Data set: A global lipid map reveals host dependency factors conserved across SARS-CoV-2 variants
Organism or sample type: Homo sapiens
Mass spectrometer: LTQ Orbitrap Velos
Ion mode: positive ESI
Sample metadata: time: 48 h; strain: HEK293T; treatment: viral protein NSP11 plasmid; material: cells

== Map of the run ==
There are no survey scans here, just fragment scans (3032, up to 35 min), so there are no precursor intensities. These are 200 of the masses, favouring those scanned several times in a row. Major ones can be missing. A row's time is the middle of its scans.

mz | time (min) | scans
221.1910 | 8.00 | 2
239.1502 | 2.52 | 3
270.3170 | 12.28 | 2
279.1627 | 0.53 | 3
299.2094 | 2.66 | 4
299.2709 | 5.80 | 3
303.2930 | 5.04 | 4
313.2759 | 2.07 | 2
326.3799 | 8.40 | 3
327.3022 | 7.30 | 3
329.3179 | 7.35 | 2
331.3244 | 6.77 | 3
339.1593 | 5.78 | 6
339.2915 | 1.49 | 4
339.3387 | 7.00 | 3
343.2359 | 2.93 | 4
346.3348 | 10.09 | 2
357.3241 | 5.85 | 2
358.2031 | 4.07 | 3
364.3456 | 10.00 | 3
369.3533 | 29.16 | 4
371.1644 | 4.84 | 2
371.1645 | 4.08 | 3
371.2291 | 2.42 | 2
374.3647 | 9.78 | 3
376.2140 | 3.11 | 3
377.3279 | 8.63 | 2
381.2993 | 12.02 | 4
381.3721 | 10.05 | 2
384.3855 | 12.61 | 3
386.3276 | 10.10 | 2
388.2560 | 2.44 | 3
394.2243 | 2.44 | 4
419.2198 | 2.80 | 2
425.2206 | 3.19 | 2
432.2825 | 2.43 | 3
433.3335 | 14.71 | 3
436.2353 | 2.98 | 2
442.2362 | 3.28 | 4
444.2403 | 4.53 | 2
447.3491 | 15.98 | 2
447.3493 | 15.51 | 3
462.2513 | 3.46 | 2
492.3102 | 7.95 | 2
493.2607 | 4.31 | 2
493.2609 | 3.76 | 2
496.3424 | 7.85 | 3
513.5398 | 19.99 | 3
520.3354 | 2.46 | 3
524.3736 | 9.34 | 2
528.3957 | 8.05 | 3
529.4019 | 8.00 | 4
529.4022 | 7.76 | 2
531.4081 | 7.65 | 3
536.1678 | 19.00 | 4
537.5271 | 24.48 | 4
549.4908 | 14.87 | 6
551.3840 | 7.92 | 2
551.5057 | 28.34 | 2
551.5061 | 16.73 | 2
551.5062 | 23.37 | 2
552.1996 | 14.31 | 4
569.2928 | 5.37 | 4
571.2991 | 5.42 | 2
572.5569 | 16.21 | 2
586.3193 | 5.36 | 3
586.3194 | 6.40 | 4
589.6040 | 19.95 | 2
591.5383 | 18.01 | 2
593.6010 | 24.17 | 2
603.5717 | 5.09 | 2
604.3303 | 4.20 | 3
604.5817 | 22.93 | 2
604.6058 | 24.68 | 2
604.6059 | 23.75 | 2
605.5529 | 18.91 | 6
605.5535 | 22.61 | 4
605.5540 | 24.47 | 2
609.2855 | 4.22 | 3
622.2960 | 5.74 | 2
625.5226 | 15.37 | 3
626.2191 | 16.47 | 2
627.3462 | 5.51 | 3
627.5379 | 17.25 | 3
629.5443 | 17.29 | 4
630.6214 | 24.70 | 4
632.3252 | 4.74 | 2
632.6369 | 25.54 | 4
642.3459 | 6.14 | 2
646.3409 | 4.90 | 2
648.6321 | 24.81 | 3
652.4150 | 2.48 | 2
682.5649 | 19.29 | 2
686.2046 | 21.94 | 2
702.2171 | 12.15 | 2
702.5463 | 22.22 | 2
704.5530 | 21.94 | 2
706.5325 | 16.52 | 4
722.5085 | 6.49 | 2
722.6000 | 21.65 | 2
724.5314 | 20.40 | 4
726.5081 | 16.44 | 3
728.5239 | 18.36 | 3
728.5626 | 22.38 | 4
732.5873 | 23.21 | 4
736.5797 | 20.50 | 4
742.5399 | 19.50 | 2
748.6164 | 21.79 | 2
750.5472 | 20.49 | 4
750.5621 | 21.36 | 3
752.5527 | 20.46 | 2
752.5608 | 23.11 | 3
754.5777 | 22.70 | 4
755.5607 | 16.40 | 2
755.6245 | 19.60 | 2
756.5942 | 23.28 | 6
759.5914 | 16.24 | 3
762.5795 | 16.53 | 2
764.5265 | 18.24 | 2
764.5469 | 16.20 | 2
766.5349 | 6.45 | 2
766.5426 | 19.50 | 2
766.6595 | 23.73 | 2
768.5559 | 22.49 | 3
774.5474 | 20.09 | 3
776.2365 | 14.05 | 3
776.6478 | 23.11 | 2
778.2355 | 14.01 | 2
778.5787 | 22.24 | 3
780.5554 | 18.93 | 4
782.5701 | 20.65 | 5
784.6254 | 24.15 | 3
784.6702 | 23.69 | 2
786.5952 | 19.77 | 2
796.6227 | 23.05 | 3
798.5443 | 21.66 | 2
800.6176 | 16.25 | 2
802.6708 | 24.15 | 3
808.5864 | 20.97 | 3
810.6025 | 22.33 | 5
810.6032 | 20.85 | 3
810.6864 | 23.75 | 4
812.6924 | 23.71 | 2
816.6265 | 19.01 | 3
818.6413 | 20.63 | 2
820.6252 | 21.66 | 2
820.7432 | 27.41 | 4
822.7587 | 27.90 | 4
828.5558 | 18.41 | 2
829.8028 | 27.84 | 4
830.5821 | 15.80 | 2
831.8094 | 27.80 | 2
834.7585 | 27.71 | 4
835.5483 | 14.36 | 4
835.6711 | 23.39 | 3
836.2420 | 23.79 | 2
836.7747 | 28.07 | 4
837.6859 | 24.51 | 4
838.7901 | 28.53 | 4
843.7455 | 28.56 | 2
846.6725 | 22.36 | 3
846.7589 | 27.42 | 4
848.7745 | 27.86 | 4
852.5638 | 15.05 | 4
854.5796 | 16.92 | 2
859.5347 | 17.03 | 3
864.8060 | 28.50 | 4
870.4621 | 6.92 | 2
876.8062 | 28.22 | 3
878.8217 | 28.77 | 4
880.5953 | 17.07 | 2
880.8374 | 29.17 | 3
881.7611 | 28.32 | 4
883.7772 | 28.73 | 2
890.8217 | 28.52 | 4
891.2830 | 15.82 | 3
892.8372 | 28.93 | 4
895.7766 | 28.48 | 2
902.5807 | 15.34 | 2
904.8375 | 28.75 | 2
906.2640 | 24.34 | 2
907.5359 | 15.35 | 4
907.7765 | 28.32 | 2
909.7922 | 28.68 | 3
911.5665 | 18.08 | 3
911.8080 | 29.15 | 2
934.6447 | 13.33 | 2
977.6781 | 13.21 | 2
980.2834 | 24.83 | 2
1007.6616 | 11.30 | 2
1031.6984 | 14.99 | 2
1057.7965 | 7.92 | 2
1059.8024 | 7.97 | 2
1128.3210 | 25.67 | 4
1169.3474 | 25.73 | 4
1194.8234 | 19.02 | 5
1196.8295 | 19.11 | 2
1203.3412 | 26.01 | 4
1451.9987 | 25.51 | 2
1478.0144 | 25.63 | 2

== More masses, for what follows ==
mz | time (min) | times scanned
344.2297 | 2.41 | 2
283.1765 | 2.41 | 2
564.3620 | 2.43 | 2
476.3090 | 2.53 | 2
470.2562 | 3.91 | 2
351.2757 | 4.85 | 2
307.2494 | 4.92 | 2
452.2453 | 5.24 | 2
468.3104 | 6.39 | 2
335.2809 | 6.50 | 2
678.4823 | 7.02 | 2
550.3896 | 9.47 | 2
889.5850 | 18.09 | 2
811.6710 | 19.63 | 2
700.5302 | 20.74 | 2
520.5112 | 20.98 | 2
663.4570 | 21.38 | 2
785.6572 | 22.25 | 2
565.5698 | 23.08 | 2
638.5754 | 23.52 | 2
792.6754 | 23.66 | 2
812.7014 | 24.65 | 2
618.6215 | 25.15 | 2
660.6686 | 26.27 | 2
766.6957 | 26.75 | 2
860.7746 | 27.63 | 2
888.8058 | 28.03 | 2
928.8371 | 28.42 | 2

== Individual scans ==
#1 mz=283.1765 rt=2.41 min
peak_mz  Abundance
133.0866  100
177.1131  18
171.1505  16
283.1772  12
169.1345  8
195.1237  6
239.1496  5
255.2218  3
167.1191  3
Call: Likely Hexaethylene glycol, OCCOCCOCCOCCOCCOCCO (C12H26O7, [M+H]+). (p = 0.87). Likely class: Organooxygen compounds.
Chance of each structure for C12H26O7 [M+H]+: 87% Hexaethylene glycol, OCCOCCOCCOCCOCCOCCO | 13% not listed
Fragment ions: 133.0866 C6H13O3+ (piece *CCOCCOCCO) | 177.1131 C8H17O4+ (piece *CCOCCOCCOCCO) | 195.1237 C8H19O5+ (piece *OCCOCCOCCOCCO) | 239.1496 C10H23O6+ | 283.1772 C12H27O7+ precursor

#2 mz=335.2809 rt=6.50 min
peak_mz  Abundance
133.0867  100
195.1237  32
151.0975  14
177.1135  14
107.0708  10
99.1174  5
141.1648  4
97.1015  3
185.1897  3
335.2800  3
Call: [M+H]+ of C18H38O5; a weak lead is 2-[2-[2-(2-decoxyethoxy)ethoxy]ethoxy]ethanol, CCCCCCCCCCOCCOCCOCCOCCO or something close to it. (p = 0.63). Likely class: Organooxygen compounds.
Fragment ions: 99.1174 C7H15+ | 107.0708 C4H11O3+ | 151.0975 C6H15O4+ | 195.1237 C8H19O5+ | 335.2800 C18H39O5+ precursor

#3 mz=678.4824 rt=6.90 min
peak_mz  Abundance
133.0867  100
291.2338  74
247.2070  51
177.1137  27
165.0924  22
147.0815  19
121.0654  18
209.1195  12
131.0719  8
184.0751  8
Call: [M+NH4]+ of C35H64O11; a weak lead is CCCCCCCCCc1ccc(OCCOCCOCCOCCOCCOCCOCCOCCOCCOCCO)cc1 or something close to it. (p = 0.52). Likely class: Phenol ethers.
Chance of each structure for C35H64O11 [M+NH4]+: 34% CCCCCCCCCc1ccc(OCCOCCOCCOCCOCCOCCOCCOCCOCCOCCO)cc1 | 6% CC(C)CC(C)CC(C)c1ccc(OCCOCCOCCOCCOCCOCCOCCOCCOCCOCCO)cc1 | 6% CCC(C)CCC(CC)c1ccc(OCCOCCOCCOCCOCCOCCOCCOCCOCCOCCO)cc1 | 4% CCCCCCC(C)(C)c1ccc(OCCOCCOCCOCCOCCOCCOCCOCCOCCOCCO)cc1 | 3% CC(C)CCCCCCc1ccc(OCCOCCOCCOCCOCCOCCOCCOCCOCCOCCO)cc1 | 47% not listed
Fragment ions: 121.0654 C8H9O+ | 131.0719 C6H11O3+ | 133.0867 C6H13O3+ | 147.0815 C10H11O+ | 165.0924 C10H13O2+ | 177.1137 C8H17O4+ | 247.2070 C17H27O+ | 291.2338 C19H31O2+

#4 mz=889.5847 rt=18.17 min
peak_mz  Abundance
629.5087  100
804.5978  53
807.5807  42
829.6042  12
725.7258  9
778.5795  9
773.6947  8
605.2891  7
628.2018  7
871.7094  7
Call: Tentatively the lipid PI 38:3 (C47H85O13P, [M+H]+). A better scan would help confirm this. (p = 0.69).
Fragment ions: 629.5087 C40H70O3P+ | 807.5807 C43H84O11P+

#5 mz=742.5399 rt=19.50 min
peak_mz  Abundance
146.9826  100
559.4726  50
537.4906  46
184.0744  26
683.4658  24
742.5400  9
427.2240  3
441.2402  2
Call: Likely the lipid PC 31:0 (C39H78NO8P, [M+Na]+). (p = 0.81).
Fragment ions: 146.9826 C2H5NaO4P+ | 537.4906 C34H65O4+ | 559.4726 C34H64NaO4+ | 683.4658 C36H69NaO8P+ | 742.5400 C39H78NNaO8P+ precursor

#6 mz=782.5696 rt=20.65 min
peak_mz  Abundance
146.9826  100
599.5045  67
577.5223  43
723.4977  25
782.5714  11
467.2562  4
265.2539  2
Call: Lipid PC 34:1 (C42H82NO8P, [M+Na]+); chains and positions are not fixed. (p = 0.97).
Fragment ions: 146.9826 C2H5NaO4P+ | 467.2562 C23H41NaO6P+ | 577.5223 C37H69O4+ | 599.5045 C37H68NaO4+ | 723.4977 C39H73NaO8P+ | 782.5714 C42H82NNaO8P+ precursor

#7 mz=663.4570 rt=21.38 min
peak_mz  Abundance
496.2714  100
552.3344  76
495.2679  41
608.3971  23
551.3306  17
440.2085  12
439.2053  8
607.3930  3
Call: Likely Tris(2,4-di-tert-butylphenyl)phosphate, CC(C)(C)c1ccc(OP(=O)(Oc2ccc(C(C)(C)C)cc2C(C)(C)C)Oc2ccc(C(C)(C)C)cc2C(C)(C)C)c(C(C)(C)C)c1 (C42H63O4P, [M+H]+).

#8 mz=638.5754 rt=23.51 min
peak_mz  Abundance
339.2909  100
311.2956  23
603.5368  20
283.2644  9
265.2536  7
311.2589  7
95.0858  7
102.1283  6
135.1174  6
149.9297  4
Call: Lipid: DG 18:1_18:1 (C39H72O5, [M+NH4]+).
Fragment ions: 95.0858 C7H11+ | 102.1283 C6H16N+ | 135.1174 C10H15+ | 265.2536 C18H33O+ | 283.2644 C18H35O2+ | 311.2589 C19H35O3+ | 311.2956 C20H39O2+ | 339.2909 C21H39O3+ | 603.5368 C39H71O4+

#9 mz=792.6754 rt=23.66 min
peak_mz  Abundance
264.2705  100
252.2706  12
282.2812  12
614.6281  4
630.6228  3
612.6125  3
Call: Likely the lipid HexCer 42:2;O2 (C48H91NO8, [M+H-H2O]+). (p = 0.82).
Fragment ions: 252.2706 C17H34N+ | 264.2705 C18H34N+ | 282.2812 C18H36NO+ | 614.6281 C42H80NO+

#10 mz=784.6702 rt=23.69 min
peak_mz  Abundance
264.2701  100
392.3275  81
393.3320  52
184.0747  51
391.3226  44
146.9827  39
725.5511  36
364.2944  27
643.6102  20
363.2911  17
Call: HexCer 18:1;O2/22:0, C46H89NO8, [M+H]+; hexosylceramide by its class-specific fragments. Double-bond positions are not determined.
Fragment ions: 264.2701 C18H34N+ | 363.2911 C23H39O3+ | 391.3226 C25H43O3+

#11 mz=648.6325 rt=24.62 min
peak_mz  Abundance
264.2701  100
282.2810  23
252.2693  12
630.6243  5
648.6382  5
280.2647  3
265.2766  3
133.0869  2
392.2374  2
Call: Cer 18:1;O2/24:1, C42H81NO3, [M+H]+; ceramide by its class-specific fragments.
Fragment ions: 252.2693 C17H34N+ | 264.2701 C18H34N+ | 282.2810 C18H36NO+ | 648.6382 C42H82NO3+ precursor

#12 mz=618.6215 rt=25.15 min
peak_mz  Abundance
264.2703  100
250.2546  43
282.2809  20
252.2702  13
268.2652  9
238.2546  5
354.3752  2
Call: Fragments are those of a ceramide. Mass fits Cer 41:1;O2, C41H81NO3, as [M+H-H2O]+.
Fragment ions: 238.2546 C16H32N+ | 250.2546 C17H32N+ | 252.2702 C17H34N+ | 264.2703 C18H34N+ | 268.2652 C17H34NO+ | 282.2809 C18H36NO+

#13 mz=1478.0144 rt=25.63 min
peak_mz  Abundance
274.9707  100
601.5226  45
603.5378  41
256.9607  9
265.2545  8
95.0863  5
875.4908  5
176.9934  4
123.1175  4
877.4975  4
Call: Tentatively the lipid CL 72:5 (C81H148O17P2, [M+Na]+). (p = 0.57).
Fragment ions: 95.0863 C7H11+ | 176.9934 C3H7NaO5P+ | 256.9607 C3H8NaO8P2+ | 265.2545 C18H33O+ | 274.9707 C3H10NaO9P2+

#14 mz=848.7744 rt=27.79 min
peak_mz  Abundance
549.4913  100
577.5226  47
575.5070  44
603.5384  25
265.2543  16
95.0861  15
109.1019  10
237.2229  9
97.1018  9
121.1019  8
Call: [M+NH4]+ of TG 50:2, C53H98O6 (rule-based lipid annotation).
Fragment ions: 95.0861 C7H11+ | 97.1018 C7H13+ | 109.1019 C8H13+ | 121.1019 C9H13+ | 237.2229 C16H29O+ | 265.2543 C18H33O+ | 549.4913 C35H65O4+ | 575.5070 C37H67O4+ | 577.5226 C37H69O4+ | 603.5384 C39H71O4+

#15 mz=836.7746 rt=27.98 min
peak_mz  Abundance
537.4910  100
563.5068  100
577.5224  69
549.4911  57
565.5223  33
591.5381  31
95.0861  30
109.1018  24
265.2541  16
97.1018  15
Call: [M+NH4]+ of TG 49:1, C52H98O6 (rule-based lipid annotation).
Fragment ions: 95.0861 C7H11+ | 97.1018 C7H13+ | 109.1018 C8H13+ | 265.2541 C18H33O+ | 537.4910 C34H65O4+ | 549.4911 C35H65O4+ | 563.5068 C36H67O4+ | 565.5223 C36H69O4+ | 577.5224 C37H69O4+ | 591.5381 C38H71O4+

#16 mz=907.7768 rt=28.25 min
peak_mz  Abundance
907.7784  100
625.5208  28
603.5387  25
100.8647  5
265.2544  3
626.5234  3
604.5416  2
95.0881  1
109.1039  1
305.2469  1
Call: Tentative: TG 54:3 (C57H104O6, [M+Na]+). (triacylglycerol).
Fragment ions: 265.2544 C18H33O+ | 305.2469 C18H34NaO2+ | 603.5387 C39H71O4+ | 625.5208 C39H70NaO4+ | 907.7784 C57H104NaO6+ precursor

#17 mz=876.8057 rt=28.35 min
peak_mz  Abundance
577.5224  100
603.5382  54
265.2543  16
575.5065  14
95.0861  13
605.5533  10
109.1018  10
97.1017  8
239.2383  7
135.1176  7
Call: triacylglycerol; TG 52:2; C55H102O6; [M+NH4]+.
Fragment ions: 95.0861 C7H11+ | 97.1017 C7H13+ | 109.1018 C8H13+ | 135.1176 C10H15+ | 239.2383 C16H31O+ | 265.2543 C18H33O+ | 575.5065 C37H67O4+ | 577.5224 C37H69O4+ | 603.5382 C39H71O4+ | 605.5533 C39H73O4+

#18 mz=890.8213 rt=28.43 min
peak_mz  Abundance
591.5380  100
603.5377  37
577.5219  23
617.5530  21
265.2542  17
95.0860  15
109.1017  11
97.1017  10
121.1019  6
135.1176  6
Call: Level 3: TG 53:2 | C56H104O6 | [M+NH4]+. Only the total of carbons and double bonds is known.
Fragment ions: 95.0860 C7H11+ | 97.1017 C7H13+ | 109.1017 C8H13+ | 121.1019 C9H13+ | 135.1176 C10H15+ | 265.2542 C18H33O+ | 577.5219 C37H69O4+ | 591.5380 C38H71O4+ | 603.5377 C39H71O4+ | 617.5530 C40H73O4+

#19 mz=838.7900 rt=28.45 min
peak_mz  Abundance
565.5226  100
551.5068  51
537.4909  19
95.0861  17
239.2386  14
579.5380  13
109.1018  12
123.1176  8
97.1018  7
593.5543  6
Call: triacylglycerol; TG 49:0; C52H100O6; [M+NH4]+.
Fragment ions: 95.0861 C7H11+ | 97.1018 C7H13+ | 109.1018 C8H13+ | 123.1176 C9H15+ | 239.2386 C16H31O+ | 537.4909 C34H65O4+ | 551.5068 C35H67O4+ | 565.5226 C36H69O4+ | 579.5380 C37H71O4+ | 593.5543 C38H73O4+

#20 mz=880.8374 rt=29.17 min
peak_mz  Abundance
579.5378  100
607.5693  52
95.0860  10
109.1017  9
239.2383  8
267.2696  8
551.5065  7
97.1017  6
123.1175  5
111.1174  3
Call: Level 3: TG 52:0 | C55H106O6 | [M+NH4]+.
Fragment ions: 95.0860 C7H11+ | 97.1017 C7H13+ | 109.1017 C8H13+ | 123.1175 C9H15+ | 239.2383 C16H31O+ | 267.2696 C18H35O+ | 551.5065 C35H67O4+ | 579.5378 C37H71O4+ | 607.5693 C39H75O4+

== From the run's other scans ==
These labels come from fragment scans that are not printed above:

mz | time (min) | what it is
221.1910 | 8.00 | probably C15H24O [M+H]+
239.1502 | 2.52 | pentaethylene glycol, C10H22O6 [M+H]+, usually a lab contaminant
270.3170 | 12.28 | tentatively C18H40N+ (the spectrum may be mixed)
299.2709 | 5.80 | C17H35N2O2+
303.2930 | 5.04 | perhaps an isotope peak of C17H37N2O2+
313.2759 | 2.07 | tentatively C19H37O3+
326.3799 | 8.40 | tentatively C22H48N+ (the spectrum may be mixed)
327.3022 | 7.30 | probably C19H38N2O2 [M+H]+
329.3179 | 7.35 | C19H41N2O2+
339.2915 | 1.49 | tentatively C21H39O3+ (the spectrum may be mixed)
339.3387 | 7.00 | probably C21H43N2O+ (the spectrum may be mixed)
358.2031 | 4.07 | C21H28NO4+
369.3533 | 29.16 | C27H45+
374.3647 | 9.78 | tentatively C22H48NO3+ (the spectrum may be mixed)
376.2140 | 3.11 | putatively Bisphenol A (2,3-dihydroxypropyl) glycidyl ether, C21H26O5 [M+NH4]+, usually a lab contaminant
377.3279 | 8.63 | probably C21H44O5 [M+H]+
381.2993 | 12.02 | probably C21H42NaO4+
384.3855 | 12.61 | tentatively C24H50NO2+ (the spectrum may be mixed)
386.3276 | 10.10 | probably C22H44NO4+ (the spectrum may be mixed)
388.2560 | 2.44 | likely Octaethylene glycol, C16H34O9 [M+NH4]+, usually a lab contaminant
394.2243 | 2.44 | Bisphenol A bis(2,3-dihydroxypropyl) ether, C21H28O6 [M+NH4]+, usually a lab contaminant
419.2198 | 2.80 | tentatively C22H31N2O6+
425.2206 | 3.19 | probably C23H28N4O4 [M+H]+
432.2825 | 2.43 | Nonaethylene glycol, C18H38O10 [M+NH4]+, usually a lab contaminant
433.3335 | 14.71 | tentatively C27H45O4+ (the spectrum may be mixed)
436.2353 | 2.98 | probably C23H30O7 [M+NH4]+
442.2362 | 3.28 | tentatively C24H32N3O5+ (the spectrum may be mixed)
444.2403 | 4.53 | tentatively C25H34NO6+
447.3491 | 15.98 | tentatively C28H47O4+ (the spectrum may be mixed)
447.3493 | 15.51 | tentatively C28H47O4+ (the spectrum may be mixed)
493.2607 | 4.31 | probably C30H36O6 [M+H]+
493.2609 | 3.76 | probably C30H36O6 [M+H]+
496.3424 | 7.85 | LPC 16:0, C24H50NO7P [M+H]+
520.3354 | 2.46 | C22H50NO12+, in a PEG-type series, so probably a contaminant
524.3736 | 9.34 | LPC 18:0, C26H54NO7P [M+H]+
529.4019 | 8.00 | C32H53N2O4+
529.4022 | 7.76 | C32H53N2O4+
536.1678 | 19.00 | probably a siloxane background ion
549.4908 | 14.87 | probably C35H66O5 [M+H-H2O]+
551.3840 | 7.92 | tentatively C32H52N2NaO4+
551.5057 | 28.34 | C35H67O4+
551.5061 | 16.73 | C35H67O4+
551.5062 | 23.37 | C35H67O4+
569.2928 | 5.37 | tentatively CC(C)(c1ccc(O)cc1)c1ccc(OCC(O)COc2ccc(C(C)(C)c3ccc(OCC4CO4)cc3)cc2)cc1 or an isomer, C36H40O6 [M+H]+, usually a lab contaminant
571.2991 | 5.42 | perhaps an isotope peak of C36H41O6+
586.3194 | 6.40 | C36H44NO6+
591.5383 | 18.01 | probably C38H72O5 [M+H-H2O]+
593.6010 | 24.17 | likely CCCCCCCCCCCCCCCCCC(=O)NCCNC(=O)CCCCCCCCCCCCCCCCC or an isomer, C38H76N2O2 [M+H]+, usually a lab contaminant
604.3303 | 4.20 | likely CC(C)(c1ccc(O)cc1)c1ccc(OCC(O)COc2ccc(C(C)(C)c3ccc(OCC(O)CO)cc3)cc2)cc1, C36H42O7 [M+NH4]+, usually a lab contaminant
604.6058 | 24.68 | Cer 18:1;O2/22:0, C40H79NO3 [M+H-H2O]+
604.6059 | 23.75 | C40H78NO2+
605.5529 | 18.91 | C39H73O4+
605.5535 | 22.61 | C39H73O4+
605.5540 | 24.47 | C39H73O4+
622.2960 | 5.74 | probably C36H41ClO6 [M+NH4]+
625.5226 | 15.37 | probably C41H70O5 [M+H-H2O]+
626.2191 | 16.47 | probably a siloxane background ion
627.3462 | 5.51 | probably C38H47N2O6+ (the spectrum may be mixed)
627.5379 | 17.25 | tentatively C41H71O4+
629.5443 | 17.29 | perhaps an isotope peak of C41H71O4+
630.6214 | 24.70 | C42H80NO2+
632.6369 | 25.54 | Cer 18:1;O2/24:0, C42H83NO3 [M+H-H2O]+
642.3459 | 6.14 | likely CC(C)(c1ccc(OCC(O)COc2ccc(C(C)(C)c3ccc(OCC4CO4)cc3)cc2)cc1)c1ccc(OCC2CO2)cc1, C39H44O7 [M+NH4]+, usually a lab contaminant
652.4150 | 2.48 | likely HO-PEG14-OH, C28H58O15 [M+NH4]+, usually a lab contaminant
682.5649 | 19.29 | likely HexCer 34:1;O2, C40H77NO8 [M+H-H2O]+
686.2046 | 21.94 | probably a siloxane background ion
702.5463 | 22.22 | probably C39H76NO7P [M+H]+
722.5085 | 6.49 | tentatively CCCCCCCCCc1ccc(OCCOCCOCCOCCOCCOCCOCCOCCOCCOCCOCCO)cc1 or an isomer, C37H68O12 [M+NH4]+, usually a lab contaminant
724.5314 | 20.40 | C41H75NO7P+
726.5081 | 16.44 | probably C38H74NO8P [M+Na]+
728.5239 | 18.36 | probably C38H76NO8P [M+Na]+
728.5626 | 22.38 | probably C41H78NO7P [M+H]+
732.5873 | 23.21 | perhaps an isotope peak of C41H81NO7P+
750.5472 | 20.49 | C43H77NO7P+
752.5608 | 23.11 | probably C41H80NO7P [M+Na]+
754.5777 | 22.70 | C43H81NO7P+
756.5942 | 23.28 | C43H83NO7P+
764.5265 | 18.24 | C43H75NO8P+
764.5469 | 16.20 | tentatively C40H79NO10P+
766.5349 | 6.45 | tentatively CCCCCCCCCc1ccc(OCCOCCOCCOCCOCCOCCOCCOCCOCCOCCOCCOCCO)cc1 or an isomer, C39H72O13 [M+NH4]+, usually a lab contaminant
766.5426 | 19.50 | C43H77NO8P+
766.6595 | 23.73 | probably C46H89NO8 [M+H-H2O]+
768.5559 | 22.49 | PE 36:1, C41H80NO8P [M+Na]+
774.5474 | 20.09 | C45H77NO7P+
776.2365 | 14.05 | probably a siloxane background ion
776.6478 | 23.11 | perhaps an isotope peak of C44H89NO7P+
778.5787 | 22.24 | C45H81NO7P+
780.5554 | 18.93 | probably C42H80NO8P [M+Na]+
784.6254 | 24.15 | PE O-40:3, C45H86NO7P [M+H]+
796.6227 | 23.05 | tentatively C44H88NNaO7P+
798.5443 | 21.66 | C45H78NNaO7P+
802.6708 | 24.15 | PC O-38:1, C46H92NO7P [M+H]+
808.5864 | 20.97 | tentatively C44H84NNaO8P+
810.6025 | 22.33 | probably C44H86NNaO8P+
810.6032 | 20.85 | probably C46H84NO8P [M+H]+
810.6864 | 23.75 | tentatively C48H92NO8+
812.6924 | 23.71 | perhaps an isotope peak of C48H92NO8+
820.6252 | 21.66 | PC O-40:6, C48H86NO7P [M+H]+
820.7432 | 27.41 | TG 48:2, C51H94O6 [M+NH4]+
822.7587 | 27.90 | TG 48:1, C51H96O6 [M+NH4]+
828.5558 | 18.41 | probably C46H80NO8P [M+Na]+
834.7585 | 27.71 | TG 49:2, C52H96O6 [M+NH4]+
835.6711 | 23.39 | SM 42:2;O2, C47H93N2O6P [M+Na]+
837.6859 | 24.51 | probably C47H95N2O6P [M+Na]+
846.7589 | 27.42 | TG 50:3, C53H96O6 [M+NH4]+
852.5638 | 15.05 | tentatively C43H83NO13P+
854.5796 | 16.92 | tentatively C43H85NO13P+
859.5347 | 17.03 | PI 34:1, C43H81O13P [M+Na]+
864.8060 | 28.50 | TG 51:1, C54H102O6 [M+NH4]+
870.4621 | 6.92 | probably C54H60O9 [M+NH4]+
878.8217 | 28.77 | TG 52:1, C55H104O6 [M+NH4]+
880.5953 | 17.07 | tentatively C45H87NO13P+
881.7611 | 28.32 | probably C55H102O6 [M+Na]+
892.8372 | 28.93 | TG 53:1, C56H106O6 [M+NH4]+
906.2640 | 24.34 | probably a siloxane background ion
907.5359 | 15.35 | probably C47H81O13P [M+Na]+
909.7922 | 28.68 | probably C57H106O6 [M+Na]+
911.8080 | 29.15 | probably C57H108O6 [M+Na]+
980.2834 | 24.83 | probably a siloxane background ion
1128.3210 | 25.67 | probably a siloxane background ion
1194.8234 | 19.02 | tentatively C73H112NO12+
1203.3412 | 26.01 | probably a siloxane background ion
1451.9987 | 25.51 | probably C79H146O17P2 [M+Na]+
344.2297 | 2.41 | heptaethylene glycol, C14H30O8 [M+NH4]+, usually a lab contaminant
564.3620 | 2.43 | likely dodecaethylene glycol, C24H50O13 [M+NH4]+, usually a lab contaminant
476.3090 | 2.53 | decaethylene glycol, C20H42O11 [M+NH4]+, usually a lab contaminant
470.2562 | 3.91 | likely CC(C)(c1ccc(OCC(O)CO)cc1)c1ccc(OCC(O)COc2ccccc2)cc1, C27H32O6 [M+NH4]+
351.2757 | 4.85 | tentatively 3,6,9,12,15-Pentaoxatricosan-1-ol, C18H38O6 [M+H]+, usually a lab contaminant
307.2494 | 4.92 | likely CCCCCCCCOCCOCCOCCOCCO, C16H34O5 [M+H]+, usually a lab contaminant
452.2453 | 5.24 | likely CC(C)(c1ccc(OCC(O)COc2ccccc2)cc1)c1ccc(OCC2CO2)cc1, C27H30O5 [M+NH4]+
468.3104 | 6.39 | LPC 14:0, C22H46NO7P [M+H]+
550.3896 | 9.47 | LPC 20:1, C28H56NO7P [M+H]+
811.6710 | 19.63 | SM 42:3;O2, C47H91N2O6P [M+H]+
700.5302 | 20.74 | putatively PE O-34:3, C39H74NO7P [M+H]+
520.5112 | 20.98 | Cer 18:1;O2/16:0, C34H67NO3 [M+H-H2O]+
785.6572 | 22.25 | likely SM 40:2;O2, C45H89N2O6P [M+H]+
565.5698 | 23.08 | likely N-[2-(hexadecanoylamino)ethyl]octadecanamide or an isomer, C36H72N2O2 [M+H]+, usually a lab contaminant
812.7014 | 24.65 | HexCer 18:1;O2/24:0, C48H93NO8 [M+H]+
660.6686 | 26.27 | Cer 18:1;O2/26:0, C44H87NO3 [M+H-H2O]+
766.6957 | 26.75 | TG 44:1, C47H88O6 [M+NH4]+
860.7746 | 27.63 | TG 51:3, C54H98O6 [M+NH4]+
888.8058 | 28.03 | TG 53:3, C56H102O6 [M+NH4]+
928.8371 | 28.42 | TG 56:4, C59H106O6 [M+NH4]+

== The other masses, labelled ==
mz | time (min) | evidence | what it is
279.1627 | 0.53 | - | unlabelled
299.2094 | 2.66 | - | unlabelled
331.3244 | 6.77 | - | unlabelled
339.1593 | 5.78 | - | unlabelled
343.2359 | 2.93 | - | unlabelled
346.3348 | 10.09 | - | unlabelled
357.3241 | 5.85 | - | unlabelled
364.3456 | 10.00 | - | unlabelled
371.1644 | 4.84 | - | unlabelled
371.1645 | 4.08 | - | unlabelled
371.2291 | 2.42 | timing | probably [M+H]+ of the molecule that gives 388.2560 (likely Octaethylene glycol), usually a lab contaminant
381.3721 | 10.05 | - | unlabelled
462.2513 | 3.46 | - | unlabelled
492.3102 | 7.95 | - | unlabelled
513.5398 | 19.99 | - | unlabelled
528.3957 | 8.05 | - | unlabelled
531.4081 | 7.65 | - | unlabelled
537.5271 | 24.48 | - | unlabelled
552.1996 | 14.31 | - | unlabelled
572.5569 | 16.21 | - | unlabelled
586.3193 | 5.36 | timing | probably [M+NH4]+ of the molecule that gives 569.2928 (C36H40O6), usually a lab contaminant
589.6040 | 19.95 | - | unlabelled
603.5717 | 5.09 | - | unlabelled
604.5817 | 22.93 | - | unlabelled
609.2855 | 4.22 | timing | probably [M+Na]+ of the molecule that gives 604.3303 (C36H42O7), usually a lab contaminant
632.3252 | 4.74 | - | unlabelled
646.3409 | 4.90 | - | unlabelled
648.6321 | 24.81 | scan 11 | Cer 18:1;O2/24:1, C42H81NO3 [M+H]+
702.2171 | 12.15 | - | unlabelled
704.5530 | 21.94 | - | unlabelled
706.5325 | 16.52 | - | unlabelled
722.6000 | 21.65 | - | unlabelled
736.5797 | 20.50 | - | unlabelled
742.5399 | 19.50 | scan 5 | likely PC 31:0, C39H78NO8P [M+Na]+
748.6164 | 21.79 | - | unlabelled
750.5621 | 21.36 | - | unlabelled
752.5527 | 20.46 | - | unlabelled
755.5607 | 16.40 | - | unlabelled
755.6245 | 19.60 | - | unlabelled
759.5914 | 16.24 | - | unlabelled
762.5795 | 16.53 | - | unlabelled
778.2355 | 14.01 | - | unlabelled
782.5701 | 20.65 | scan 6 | PC 34:1, C42H82NO8P [M+Na]+
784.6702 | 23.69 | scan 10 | HexCer 18:1;O2/22:0, C46H89NO8 [M+H]+
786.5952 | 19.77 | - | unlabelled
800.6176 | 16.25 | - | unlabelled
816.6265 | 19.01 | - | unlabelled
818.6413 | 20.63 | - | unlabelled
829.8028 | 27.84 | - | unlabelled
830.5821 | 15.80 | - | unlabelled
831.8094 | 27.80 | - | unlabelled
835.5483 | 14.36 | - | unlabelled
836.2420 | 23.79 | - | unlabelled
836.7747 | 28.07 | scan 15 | TG 49:1, C52H98O6 [M+NH4]+
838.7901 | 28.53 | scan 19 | TG 49:0, C52H100O6 [M+NH4]+
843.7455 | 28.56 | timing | probably [M+Na]+ of the molecule that gives 838.7901 (TG 49:0)
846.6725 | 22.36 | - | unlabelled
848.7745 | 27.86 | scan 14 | TG 50:2, C53H98O6 [M+NH4]+
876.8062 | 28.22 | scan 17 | TG 52:2, C55H102O6 [M+NH4]+
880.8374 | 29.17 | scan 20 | TG 52:0, C55H106O6 [M+NH4]+
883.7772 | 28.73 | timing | probably [M+Na]+ of the molecule that gives 878.8217 (TG 52:1)
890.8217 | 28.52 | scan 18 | TG 53:2, C56H104O6 [M+NH4]+
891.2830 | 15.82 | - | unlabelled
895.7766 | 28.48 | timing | probably [M+Na]+ of the molecule that gives 890.8217 (TG 53:2)
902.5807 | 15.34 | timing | probably [M+NH4]+ of the molecule that gives 907.5359 (C47H81O13P)
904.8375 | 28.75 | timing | probably [M+NH4]+ of the molecule that gives 909.7922 (C57H106O6)
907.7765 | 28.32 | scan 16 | tentatively TG 54:3 or an isomer, C57H104O6 [M+Na]+
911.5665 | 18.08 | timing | probably [M+Na]+ of the molecule that gives 889.5850 (tentatively PI 38:3)
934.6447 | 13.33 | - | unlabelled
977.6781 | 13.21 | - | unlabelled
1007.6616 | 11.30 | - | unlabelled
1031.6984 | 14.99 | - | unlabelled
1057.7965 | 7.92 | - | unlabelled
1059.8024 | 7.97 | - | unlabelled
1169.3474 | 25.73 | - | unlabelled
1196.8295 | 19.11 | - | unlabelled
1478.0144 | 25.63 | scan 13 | tentatively CL 72:5, C81H148O17P2 [M+Na]+
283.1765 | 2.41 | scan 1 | likely Hexaethylene glycol, C12H26O7 [M+H]+, usually a lab contaminant
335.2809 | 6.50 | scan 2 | tentatively 2-[2-[2-(2-decoxyethoxy)ethoxy]ethoxy]ethanol or an isomer, C18H38O5 [M+H]+, usually a lab contaminant
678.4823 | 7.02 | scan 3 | tentatively CCCCCCCCCc1ccc(OCCOCCOCCOCCOCCOCCOCCOCCOCCOCCO)cc1 or an isomer, C35H64O11 [M+NH4]+, usually a lab contaminant
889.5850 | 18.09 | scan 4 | tentatively PI 38:3, C47H85O13P [M+H]+
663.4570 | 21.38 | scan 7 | likely Tris(2,4-di-tert-butylphenyl)phosphate, C42H63O4P [M+H]+, usually a lab contaminant
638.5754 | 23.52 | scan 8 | DG 18:1_18:1, C39H72O5 [M+NH4]+
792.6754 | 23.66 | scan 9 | likely HexCer 42:2;O2, C48H91NO8 [M+H-H2O]+
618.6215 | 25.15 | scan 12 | Cer 41:1;O2, C41H81NO3 [M+H-H2O]+

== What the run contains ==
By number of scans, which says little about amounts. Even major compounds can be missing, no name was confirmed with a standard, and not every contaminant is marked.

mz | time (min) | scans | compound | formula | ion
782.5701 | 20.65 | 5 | PC 34:1 | C42H82NO8P | [M+Na]+
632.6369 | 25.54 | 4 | Cer 18:1;O2/24:0 | C42H83NO3 | [M+H-H2O]+
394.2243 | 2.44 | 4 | Bisphenol A bis(2,3-dihydroxypropyl) ether, usually a lab contaminant | C21H28O6 | [M+NH4]+
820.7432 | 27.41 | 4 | TG 48:2 | C51H94O6 | [M+NH4]+
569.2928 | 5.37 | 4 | tentatively CC(C)(c1ccc(O)cc1)c1ccc(OCC(O)COc2ccc(C(C)(C)c3ccc(OCC4CO4)cc3)cc2)cc1 or an isomer, usually a lab contaminant | C36H40O6 | [M+H]+
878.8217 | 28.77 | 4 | TG 52:1 | C55H104O6 | [M+NH4]+
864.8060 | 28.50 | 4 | TG 51:1 | C54H102O6 | [M+NH4]+
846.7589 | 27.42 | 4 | TG 50:3 | C53H96O6 | [M+NH4]+
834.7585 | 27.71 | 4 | TG 49:2 | C52H96O6 | [M+NH4]+
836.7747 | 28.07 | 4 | TG 49:1 | C52H98O6 | [M+NH4]+
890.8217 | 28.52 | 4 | TG 53:2 | C56H104O6 | [M+NH4]+
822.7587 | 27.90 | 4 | TG 48:1 | C51H96O6 | [M+NH4]+
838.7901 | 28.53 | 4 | TG 49:0 | C52H100O6 | [M+NH4]+
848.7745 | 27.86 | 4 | TG 50:2 | C53H98O6 | [M+NH4]+
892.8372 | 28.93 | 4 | TG 53:1 | C56H106O6 | [M+NH4]+
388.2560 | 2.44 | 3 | likely Octaethylene glycol, usually a lab contaminant | C16H34O9 | [M+NH4]+
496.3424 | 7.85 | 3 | LPC 16:0 | C24H50NO7P | [M+H]+
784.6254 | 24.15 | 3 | PE O-40:3 | C45H86NO7P | [M+H]+
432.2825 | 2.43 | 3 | Nonaethylene glycol, usually a lab contaminant | C18H38O10 | [M+NH4]+
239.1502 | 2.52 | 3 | pentaethylene glycol, usually a lab contaminant | C10H22O6 | [M+H]+
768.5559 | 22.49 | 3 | PE 36:1 | C41H80NO8P | [M+Na]+
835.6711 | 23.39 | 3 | SM 42:2;O2 | C47H93N2O6P | [M+Na]+
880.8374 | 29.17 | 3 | TG 52:0 | C55H106O6 | [M+NH4]+
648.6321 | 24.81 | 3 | Cer 18:1;O2/24:1 | C42H81NO3 | [M+H]+
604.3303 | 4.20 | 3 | likely CC(C)(c1ccc(O)cc1)c1ccc(OCC(O)COc2ccc(C(C)(C)c3ccc(OCC(O)CO)cc3)cc2)cc1, usually a lab contaminant | C36H42O7 | [M+NH4]+
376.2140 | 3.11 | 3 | putatively Bisphenol A (2,3-dihydroxypropyl) glycidyl ether, usually a lab contaminant | C21H26O5 | [M+NH4]+
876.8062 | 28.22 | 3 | TG 52:2 | C55H102O6 | [M+NH4]+
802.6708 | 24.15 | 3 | PC O-38:1 | C46H92NO7P | [M+H]+
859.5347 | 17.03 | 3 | PI 34:1 | C43H81O13P | [M+Na]+
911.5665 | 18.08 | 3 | tentatively PI 38:3 | C47H85O13P | probably [M+Na]+
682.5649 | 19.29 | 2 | likely HexCer 34:1;O2 | C40H77NO8 | [M+H-H2O]+
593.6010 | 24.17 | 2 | likely CCCCCCCCCCCCCCCCCC(=O)NCCNC(=O)CCCCCCCCCCCCCCCCC or an isomer, usually a lab contaminant | C38H76N2O2 | [M+H]+
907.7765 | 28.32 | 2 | tentatively TG 54:3 or an isomer | C57H104O6 | [M+Na]+
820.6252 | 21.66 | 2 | PC O-40:6 | C48H86NO7P | [M+H]+
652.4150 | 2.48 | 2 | likely HO-PEG14-OH, usually a lab contaminant | C28H58O15 | [M+NH4]+
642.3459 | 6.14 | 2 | likely CC(C)(c1ccc(OCC(O)COc2ccc(C(C)(C)c3ccc(OCC4CO4)cc3)cc2)cc1)c1ccc(OCC2CO2)cc1, usually a lab contaminant | C39H44O7 | [M+NH4]+
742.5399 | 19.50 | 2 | likely PC 31:0 | C39H78NO8P | [M+Na]+
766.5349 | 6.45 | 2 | tentatively CCCCCCCCCc1ccc(OCCOCCOCCOCCOCCOCCOCCOCCOCCOCCOCCOCCO)cc1 or an isomer, usually a lab contaminant | C39H72O13 | [M+NH4]+
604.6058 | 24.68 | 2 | Cer 18:1;O2/22:0 | C40H79NO3 | [M+H-H2O]+
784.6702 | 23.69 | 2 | HexCer 18:1;O2/22:0 | C46H89NO8 | [M+H]+
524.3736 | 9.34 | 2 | LPC 18:0 | C26H54NO7P | [M+H]+
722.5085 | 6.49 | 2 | tentatively CCCCCCCCCc1ccc(OCCOCCOCCOCCOCCOCCOCCOCCOCCOCCOCCO)cc1 or an isomer, usually a lab contaminant | C37H68O12 | [M+NH4]+
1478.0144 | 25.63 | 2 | tentatively CL 72:5 | C81H148O17P2 | [M+Na]+
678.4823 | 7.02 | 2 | tentatively CCCCCCCCCc1ccc(OCCOCCOCCOCCOCCOCCOCCOCCOCCOCCO)cc1 or an isomer, usually a lab contaminant | C35H64O11 | [M+NH4]+
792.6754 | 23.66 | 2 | likely HexCer 42:2;O2 | C48H91NO8 | [M+H-H2O]+
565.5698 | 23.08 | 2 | likely N-[2-(hexadecanoylamino)ethyl]octadecanamide or an isomer, usually a lab contaminant | C36H72N2O2 | [M+H]+
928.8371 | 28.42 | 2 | TG 56:4 | C59H106O6 | [M+NH4]+
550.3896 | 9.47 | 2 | LPC 20:1 | C28H56NO7P | [M+H]+
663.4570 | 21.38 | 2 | likely Tris(2,4-di-tert-butylphenyl)phosphate, usually a lab contaminant | C42H63O4P | [M+H]+
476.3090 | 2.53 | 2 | decaethylene glycol, usually a lab contaminant | C20H42O11 | [M+NH4]+
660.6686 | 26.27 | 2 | Cer 18:1;O2/26:0 | C44H87NO3 | [M+H-H2O]+
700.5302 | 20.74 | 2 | putatively PE O-34:3 | C39H74NO7P | [M+H]+
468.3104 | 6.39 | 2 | LPC 14:0 | C22H46NO7P | [M+H]+
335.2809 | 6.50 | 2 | tentatively 2-[2-[2-(2-decoxyethoxy)ethoxy]ethoxy]ethanol or an isomer, usually a lab contaminant | C18H38O5 | [M+H]+
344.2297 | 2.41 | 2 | heptaethylene glycol, usually a lab contaminant | C14H30O8 | [M+NH4]+
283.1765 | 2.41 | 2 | likely Hexaethylene glycol, usually a lab contaminant | C12H26O7 | [M+H]+
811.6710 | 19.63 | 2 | SM 42:3;O2 | C47H91N2O6P | [M+H]+
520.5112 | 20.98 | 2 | Cer 18:1;O2/16:0 | C34H67NO3 | [M+H-H2O]+
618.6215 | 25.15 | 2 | Cer 41:1;O2 | C41H81NO3 | [M+H-H2O]+
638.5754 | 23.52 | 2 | DG 18:1_18:1 | C39H72O5 | [M+NH4]+
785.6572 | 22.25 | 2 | likely SM 40:2;O2 | C45H89N2O6P | [M+H]+
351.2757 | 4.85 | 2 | tentatively 3,6,9,12,15-Pentaoxatricosan-1-ol, usually a lab contaminant | C18H38O6 | [M+H]+
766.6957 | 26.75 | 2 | TG 44:1 | C47H88O6 | [M+NH4]+
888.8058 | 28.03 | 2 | TG 53:3 | C56H102O6 | [M+NH4]+
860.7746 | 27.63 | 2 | TG 51:3 | C54H98O6 | [M+NH4]+
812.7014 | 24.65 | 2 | HexCer 18:1;O2/24:0 | C48H93NO8 | [M+H]+
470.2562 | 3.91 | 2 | likely CC(C)(c1ccc(OCC(O)CO)cc1)c1ccc(OCC(O)COc2ccccc2)cc1 | C27H32O6 | [M+NH4]+
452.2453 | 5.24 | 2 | likely CC(C)(c1ccc(OCC(O)COc2ccccc2)cc1)c1ccc(OCC2CO2)cc1 | C27H30O5 | [M+NH4]+
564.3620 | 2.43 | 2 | likely dodecaethylene glycol, usually a lab contaminant | C24H50O13 | [M+NH4]+
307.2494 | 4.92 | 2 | likely CCCCCCCCOCCOCCOCCOCCO, usually a lab contaminant | C16H34O5 | [M+H]+